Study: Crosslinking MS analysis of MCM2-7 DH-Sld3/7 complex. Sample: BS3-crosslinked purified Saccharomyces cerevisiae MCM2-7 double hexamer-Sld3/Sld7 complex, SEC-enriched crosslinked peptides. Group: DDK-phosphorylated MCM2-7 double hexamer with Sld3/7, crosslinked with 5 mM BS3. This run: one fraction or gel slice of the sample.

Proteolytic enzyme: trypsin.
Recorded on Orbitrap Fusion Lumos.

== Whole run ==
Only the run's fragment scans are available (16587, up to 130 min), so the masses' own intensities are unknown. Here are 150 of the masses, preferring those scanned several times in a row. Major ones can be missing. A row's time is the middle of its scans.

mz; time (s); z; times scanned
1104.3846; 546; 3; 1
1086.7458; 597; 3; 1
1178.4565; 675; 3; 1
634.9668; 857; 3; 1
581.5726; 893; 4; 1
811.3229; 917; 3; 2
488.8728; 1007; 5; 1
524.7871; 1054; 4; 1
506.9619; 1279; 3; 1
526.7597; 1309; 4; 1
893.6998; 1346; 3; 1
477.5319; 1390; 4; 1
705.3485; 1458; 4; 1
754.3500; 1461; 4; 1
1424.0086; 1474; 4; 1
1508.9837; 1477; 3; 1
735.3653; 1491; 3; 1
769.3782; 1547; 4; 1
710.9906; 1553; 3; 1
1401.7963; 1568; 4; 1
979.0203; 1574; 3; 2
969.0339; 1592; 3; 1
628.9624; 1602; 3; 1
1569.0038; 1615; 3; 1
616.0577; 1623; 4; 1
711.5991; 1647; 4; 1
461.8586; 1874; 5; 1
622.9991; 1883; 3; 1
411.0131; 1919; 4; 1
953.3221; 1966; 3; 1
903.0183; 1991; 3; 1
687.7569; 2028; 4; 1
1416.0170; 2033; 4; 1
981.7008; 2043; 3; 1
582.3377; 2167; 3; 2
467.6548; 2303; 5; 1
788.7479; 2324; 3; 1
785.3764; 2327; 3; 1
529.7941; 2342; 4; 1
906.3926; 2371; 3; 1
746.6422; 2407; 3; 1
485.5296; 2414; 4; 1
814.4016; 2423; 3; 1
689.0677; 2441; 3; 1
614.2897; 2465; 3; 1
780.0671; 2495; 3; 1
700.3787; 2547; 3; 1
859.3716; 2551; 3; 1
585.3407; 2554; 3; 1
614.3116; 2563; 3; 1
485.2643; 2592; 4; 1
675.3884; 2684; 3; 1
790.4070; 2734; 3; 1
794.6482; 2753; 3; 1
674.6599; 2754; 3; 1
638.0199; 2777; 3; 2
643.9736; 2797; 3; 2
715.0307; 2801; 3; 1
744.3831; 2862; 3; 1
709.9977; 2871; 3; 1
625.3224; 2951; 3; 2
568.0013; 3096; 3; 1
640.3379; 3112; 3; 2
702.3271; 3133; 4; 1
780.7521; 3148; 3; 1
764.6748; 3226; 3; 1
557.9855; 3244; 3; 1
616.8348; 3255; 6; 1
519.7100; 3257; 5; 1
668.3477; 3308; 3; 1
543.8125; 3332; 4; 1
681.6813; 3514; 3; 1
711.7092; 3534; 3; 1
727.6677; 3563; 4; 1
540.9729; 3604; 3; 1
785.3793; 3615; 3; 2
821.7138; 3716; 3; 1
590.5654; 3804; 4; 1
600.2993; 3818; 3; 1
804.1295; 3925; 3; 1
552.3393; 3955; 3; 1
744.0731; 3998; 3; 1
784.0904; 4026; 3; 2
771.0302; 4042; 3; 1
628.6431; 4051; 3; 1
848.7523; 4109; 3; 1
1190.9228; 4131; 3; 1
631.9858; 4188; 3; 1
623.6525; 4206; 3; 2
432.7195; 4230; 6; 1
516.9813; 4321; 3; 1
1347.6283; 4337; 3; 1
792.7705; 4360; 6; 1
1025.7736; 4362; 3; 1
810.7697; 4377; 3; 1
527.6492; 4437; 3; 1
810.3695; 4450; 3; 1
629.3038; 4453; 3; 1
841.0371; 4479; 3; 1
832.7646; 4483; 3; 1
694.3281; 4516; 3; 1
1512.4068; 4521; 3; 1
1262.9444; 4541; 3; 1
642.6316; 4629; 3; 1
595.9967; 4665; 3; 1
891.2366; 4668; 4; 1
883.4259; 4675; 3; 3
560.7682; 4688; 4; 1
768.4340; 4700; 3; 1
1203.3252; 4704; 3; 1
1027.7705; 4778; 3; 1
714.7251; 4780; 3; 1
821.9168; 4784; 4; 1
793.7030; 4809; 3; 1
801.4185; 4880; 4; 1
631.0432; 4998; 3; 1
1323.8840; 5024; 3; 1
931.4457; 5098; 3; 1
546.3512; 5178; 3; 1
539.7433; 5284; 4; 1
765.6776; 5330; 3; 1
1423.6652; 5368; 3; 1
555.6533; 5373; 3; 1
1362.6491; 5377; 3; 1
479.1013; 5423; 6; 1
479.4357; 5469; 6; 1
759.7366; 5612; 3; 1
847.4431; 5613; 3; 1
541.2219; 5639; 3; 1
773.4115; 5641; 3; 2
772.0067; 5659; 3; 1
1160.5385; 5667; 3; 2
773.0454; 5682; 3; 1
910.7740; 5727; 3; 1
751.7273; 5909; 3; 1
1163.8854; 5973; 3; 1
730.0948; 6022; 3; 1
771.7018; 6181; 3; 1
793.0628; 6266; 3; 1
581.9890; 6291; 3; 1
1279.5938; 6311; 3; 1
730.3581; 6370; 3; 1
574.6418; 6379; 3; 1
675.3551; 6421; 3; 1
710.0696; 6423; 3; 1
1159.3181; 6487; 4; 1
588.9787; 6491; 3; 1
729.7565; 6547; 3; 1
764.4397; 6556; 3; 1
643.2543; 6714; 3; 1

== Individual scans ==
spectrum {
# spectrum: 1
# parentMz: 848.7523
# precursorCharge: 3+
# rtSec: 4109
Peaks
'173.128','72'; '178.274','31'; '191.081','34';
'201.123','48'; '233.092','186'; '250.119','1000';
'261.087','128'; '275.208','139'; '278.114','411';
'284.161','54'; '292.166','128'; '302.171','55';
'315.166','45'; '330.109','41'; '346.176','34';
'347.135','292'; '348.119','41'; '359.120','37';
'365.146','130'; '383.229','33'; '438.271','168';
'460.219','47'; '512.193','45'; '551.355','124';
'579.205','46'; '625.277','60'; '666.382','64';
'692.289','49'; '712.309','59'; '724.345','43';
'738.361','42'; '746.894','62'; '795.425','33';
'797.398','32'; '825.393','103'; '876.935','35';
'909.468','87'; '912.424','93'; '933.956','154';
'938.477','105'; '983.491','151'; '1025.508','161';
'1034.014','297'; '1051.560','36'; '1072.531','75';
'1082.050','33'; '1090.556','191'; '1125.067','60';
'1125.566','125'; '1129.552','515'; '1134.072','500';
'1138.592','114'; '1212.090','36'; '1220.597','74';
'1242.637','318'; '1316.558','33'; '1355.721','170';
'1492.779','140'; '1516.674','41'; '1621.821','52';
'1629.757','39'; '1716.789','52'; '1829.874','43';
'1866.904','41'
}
Fragment assignments:
275.208,y2
438.271,y3
551.355,y4
666.382,y5
795.425,y6
909.468,y7
1072.531,y8
1129.552,y9
1242.637,y10
1355.721,y11
1492.779,y12
746.894,y12++
1621.821,y13
876.935,y14++
1866.904,y15
933.956,y15++
983.491,y16++
1034.014,y17++
1090.556,y18++
1134.072,y19++
278.114,b2
365.146,b3
1025.508,y17-NH3++
1082.050,y18-NH3++
1125.067,y19-H2O++
1125.566,y19-NH3++
261.087,b2-NH3
347.135,b3-H2O
348.119,b3-NH3
460.219,b4-H2O
250.119,a2
173.128,internal SL-CO
201.123,internal SL
284.161,internal SLT-H2O
292.166,internal YK
302.171,internal SLT
315.166,internal TVN
359.120,internal NED
512.193,internal NMEH
ID: NYSLTVNMEHLIGYNEDIYKK, confident
From: Minichromosome maintenance protein 5 (MCM5, P29496)

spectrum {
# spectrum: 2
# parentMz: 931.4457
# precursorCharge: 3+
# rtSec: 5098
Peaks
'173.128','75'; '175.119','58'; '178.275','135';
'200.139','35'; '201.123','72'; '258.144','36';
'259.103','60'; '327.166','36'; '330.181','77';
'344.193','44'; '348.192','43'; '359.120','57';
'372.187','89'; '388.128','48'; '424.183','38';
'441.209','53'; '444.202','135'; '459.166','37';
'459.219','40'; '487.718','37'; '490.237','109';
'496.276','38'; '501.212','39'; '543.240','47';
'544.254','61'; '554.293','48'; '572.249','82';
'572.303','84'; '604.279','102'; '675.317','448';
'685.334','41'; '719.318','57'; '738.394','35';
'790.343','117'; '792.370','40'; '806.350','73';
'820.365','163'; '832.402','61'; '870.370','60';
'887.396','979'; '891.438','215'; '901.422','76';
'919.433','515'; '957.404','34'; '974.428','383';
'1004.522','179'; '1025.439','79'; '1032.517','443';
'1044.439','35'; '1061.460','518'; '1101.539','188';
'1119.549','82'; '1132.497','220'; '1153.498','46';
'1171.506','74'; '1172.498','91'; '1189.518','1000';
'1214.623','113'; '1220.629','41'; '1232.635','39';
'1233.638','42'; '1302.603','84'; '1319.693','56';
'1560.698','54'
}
Fragment assignments:
175.119,y1
490.237,y4
604.279,y5
675.317,y6
790.343,y7
887.396,y8
444.202,y8++
974.428,y9
487.718,y9++
1061.460,y10
1132.497,y11
1189.518,y12
1302.603,y13
1560.698,y16
201.123,b2
348.192,b3
820.365,b7
919.433,b8
1032.517,b9
1119.549,b10
1232.635,b11
870.370,y8-NH3
957.404,y9-NH3
1044.439,y10-NH3
1171.506,y12-H2O
1172.498,y12-NH3
330.181,b3-H2O
901.422,b8-H2O
1101.539,b10-H2O
1214.623,b11-H2O
173.128,a2
792.370,a7
891.438,a8
1004.522,a9
258.144,internal SIG
259.103,internal GSN
372.187,internal IGSN
388.128,internal C[Trioxidation]HV
459.166,internal AC[Trioxidation]HV
501.212,internal C[Trioxidation]HVI
1233.638,b11 iso1
ID: ISFLAC[Trioxidation]HVISIGSNIGASSPDANSNNR, fairly confident
From: DNA replication licensing factor MCM6 (MCM6, P53091)

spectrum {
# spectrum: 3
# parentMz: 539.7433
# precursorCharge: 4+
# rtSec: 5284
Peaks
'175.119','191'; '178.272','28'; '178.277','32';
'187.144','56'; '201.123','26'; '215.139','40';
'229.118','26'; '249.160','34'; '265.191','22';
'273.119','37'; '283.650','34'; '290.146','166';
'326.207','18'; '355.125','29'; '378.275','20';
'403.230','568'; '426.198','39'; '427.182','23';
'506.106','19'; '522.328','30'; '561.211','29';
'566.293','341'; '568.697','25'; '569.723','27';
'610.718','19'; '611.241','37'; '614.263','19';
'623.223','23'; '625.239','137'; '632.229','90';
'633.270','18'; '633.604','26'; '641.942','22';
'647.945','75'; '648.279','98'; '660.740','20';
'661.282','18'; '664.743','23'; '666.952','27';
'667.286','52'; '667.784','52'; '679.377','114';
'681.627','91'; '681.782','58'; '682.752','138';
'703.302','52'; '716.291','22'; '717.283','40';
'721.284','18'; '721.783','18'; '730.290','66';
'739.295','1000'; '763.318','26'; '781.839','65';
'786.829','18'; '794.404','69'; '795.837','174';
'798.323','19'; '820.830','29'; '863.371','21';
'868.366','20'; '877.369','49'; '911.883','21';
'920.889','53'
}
Fragment assignments:
175.119,y1
290.146,y2
403.230,y3
566.293,y4
283.650,y4++
679.377,y5
681.782,y10++
763.318,y11++
820.830,y12++
877.369,y13++
920.889,y14++
215.139,b2
273.119,y2-NH3
868.366,y13-H2O++
911.883,y14-H2O++
187.144,a2
ID: ITTSLDYC[Carbamidomethyl]EQLDLYLDR and a calcium ion in place of two protons (+37.947 Da), position not fixed by the fragments, fairly confident
From: DNA replication regulator SLD3 (SLD3, P53135)

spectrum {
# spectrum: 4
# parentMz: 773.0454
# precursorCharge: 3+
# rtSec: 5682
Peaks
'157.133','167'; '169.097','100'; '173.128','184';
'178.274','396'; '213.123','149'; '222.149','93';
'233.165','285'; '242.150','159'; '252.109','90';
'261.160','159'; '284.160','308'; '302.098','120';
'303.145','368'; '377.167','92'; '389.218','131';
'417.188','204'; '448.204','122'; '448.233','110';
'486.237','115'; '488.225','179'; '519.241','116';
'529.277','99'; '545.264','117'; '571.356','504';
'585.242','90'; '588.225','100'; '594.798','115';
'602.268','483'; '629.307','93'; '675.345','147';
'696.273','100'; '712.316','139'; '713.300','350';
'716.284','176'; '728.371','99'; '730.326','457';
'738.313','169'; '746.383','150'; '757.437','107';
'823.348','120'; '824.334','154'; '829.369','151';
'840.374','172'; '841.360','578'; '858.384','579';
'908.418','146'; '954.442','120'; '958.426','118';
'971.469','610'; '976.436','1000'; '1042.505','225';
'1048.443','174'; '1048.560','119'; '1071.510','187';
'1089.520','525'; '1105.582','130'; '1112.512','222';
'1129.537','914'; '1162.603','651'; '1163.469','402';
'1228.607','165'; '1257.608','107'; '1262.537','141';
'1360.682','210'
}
Fragment assignments:
303.145,y2
417.188,y3
488.225,y4
602.268,y5
730.326,y6
858.384,y7
971.469,y8
486.237,y8++
1042.505,y9
1129.537,y10
1228.607,y11
261.160,b2
389.218,b3
675.345,b6
746.383,b7
976.436,b9
1089.520,b10
585.242,y5-NH3
713.300,y6-NH3
841.360,y7-NH3
954.442,y8-NH3
1112.512,y10-NH3
529.277,b5-H2O
728.371,b7-H2O
958.426,b9-H2O
1071.510,b10-H2O
1257.608,b12-H2O
233.165,a2
242.150,internal LQ
252.109,internal NH
302.098,internal ADD
ID: FLQGTQADDLVSAIQQNANHF, confident
From: DNA replication licensing factor MCM7 (MCM7, P38132)

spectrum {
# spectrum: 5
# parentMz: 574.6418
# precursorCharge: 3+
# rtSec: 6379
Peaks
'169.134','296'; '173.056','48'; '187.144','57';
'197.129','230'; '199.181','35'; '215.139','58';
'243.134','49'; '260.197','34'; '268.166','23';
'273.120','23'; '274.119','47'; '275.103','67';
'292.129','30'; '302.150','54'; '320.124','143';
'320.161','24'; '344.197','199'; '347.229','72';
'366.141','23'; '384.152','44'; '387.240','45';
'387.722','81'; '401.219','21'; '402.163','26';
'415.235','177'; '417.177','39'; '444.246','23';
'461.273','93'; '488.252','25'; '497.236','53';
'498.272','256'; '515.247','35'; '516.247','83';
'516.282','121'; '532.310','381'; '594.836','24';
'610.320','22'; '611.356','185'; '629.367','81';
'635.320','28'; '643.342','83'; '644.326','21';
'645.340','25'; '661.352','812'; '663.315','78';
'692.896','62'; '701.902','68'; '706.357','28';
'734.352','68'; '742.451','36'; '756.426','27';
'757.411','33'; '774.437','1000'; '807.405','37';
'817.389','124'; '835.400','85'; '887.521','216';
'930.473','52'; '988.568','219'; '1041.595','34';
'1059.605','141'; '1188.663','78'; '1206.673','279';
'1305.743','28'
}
Fragment assignments:
260.197,y2
347.229,y3
461.273,y4
532.310,y5
661.352,y6
774.437,y7
387.722,y7++
887.521,y8
988.568,y9
1059.605,y10
1206.673,y11
1305.743,y12
701.902,y13++
173.056,b2
320.124,b3
417.177,b4
516.247,b5
663.315,b6
734.352,b7
835.400,b8
444.246,y4-NH3
643.342,y6-H2O
644.326,y6-NH3
756.426,y7-H2O
757.411,y7-NH3
1041.595,y10-H2O
1188.663,y11-H2O
594.836,y11-H2O++
692.896,y13-H2O++
817.389,b8-H2O
930.473,b9-H2O
292.129,a3
488.252,a5
635.320,a6
706.357,a7
807.405,a8
169.134,internal PV-CO
187.144,internal TI-CO
197.129,internal PV
215.139,internal TI
243.134,internal IE
273.120,internal ANS
302.150,internal GFP
320.161,internal FAT
344.197,internal FPV
401.219,internal GFPV
402.163,internal EANS
415.235,internal PVFA
516.282,internal PVFAT
629.367,internal PVFATI
ID: N[Deamidated]GFPVFATIIEANSIK, confident
From: DNA replication licensing factor MCM2 (MCM2, P29469)

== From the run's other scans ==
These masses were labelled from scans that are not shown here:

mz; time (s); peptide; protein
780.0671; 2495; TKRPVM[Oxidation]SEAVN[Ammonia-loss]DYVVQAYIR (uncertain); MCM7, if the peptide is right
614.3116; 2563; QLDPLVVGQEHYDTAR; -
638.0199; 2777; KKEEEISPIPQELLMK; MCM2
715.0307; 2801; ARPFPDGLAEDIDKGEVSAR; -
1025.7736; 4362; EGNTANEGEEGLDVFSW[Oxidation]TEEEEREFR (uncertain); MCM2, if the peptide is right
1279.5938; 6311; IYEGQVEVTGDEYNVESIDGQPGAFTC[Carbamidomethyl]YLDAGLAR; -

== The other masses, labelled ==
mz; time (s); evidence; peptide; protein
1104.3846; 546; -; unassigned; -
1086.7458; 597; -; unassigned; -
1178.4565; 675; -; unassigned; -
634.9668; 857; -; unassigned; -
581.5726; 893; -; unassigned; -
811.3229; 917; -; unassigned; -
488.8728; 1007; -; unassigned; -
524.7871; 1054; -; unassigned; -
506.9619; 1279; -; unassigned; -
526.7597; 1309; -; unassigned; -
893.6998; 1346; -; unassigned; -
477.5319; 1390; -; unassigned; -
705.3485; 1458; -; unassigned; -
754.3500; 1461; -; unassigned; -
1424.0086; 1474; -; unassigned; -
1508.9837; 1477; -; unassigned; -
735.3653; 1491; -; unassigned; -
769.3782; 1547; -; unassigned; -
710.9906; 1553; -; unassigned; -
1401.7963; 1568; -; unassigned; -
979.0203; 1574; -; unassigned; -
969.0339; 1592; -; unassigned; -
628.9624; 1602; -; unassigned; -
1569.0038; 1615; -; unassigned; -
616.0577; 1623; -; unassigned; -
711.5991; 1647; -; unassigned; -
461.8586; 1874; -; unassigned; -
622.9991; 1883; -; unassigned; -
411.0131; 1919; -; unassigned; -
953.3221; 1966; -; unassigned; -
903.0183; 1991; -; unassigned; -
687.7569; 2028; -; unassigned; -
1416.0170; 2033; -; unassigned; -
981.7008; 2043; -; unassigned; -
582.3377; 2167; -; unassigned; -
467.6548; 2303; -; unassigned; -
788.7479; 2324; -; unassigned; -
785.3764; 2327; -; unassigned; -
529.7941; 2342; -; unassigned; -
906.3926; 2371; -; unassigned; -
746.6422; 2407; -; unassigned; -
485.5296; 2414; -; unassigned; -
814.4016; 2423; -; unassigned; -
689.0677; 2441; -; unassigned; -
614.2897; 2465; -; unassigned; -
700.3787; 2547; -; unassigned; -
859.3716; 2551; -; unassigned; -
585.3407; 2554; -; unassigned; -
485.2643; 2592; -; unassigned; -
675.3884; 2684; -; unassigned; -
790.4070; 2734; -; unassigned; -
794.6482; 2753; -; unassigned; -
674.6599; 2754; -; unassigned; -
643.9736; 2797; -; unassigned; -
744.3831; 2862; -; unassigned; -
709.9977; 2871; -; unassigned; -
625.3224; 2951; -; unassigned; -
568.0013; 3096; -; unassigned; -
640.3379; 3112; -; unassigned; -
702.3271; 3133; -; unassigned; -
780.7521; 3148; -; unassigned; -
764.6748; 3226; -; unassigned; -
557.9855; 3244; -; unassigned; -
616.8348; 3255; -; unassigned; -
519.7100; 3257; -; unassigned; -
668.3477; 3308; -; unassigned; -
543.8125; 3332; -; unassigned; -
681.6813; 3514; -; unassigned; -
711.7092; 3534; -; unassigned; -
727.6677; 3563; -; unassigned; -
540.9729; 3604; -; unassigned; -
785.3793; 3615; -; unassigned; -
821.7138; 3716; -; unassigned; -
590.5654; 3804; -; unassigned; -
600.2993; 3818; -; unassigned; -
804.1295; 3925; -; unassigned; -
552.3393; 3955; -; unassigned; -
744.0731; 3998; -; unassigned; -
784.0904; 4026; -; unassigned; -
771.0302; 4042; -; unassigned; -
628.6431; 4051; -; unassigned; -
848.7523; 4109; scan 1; NYSLTVNMEHLIGYNEDIYKK; MCM5
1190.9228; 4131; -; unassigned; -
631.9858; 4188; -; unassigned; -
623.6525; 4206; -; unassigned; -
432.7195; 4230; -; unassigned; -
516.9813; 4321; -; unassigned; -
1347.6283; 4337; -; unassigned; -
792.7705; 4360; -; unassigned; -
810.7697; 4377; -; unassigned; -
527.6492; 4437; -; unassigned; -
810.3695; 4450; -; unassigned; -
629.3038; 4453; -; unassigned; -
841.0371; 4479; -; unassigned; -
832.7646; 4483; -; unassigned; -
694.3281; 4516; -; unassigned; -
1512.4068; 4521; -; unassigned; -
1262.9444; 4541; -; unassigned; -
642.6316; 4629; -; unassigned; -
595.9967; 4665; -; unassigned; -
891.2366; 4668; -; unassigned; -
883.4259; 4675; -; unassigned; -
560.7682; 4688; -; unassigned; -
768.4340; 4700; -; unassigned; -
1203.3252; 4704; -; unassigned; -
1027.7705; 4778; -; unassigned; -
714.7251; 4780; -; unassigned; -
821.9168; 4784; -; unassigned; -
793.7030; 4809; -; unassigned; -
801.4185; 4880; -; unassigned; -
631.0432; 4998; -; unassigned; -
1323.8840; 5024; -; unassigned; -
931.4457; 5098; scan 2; ISFLAC[Trioxidation]HVISIGSNIGASSPDANSNNR; MCM6
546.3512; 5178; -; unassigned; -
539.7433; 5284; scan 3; ITTSLDYC[Carbamidomethyl]EQLDLYLDR with a calcium ion in place of two protons (+37.947 Da); the site is not settled; SLD3
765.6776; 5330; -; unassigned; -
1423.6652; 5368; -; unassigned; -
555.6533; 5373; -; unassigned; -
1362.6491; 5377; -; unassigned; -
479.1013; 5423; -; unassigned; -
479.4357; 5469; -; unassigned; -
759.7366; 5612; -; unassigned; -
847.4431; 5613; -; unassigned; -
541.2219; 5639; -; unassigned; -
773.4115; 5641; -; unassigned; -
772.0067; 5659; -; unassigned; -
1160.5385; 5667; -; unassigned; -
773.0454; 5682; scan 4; FLQGTQADDLVSAIQQNANHF; MCM7
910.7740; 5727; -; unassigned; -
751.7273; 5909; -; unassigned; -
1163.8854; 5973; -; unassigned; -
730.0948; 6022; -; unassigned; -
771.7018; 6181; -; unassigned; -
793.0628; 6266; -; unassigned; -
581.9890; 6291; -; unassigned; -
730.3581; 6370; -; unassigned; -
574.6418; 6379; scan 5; N[Deamidated]GFPVFATIIEANSIK; MCM2
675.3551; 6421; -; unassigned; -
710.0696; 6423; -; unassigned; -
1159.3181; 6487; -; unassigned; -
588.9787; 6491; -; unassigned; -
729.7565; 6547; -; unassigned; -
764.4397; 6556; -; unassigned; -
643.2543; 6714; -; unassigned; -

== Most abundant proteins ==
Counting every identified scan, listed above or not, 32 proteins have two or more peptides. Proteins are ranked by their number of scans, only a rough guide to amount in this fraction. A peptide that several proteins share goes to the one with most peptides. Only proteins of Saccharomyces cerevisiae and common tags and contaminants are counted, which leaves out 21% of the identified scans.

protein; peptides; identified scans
DNA replication licensing factor MCM2 (MCM2, P29469); 62; 390
DNA replication licensing factor MCM3 (MCM3, P24279); 71; 368
DNA replication licensing factor MCM6 (MCM6, P53091); 60; 355
DNA replication licensing factor MCM7 (MCM7, P38132); 50; 288
Minichromosome maintenance protein 5 (MCM5, P29496); 53; 194
DNA replication licensing factor MCM4 (MCM4, P30665); 50; 182
Albumin (ALB, P02769, Bos taurus), a common contaminant; 41; 163
DNA replication regulator SLD3 (SLD3, P53135); 38; 71
Protease 1 (P15636, Achromobacter lyticus), a common contaminant; 11; 51
Mitochondrial morphogenesis protein SLD7 (SLD7, Q08457); 23; 39
Cell division control protein 45 (CDC45, Q08032); 13; 20
Cell division control protein 7 (CDC7, P06243); 7; 20
DDK kinase regulatory subunit DBF4 (DBF4, P32325); 9; 10
Heat shock protein SSA1 (SSA1, P10591); 8; 9
Cell division control protein 48 (CDC48, P25694); 5; 6
Origin recognition complex subunit 4 (ORC4, P54791); 4; 6
Serine/threonine-protein kinase MEC1 (MEC1, P38111); 4; 4
E3 ubiquitin-protein ligase TOM1 (TOM1, Q03280); 4; 4
Elongation factor 2 (EFT1, P32324); 3; 3
Elongator complex protein 1 (IKI3, Q06706); 3; 3
Origin recognition complex subunit 2 (ORC2, P32833); 3; 3
Multifunctional protein URA2 (URA2, P07259); 3; 3
26S proteasome regulatory subunit RPN1 (RPN1, P38764); 3; 3
Maltose/maltodextrin-binding periplasmic protein (malE, P0AEX9, Escherichia coli); 3; 3
Ribosome-associated molecular chaperone SSB2 (SSB2, P40150); 2; 3
Heat shock protein 60, mitochondrial (HSP60, P19882); 2; 2
ATP-dependent 6-phosphofructokinase subunit alpha (PFK1, P16861); 2; 2
Fructose-bisphosphate aldolase (FBA1, P14540); 2; 2
Origin recognition complex subunit 3 (ORC3, P54790); 2; 2
Origin recognition complex subunit 5 (ORC5, P50874); 2; 2
Glutamine--fructose-6-phosphate aminotransferase [isomerizing] (GFA1, P14742); 2; 2
Streptavidin (P22629, Streptomyces avidinii), a common contaminant; 2; 2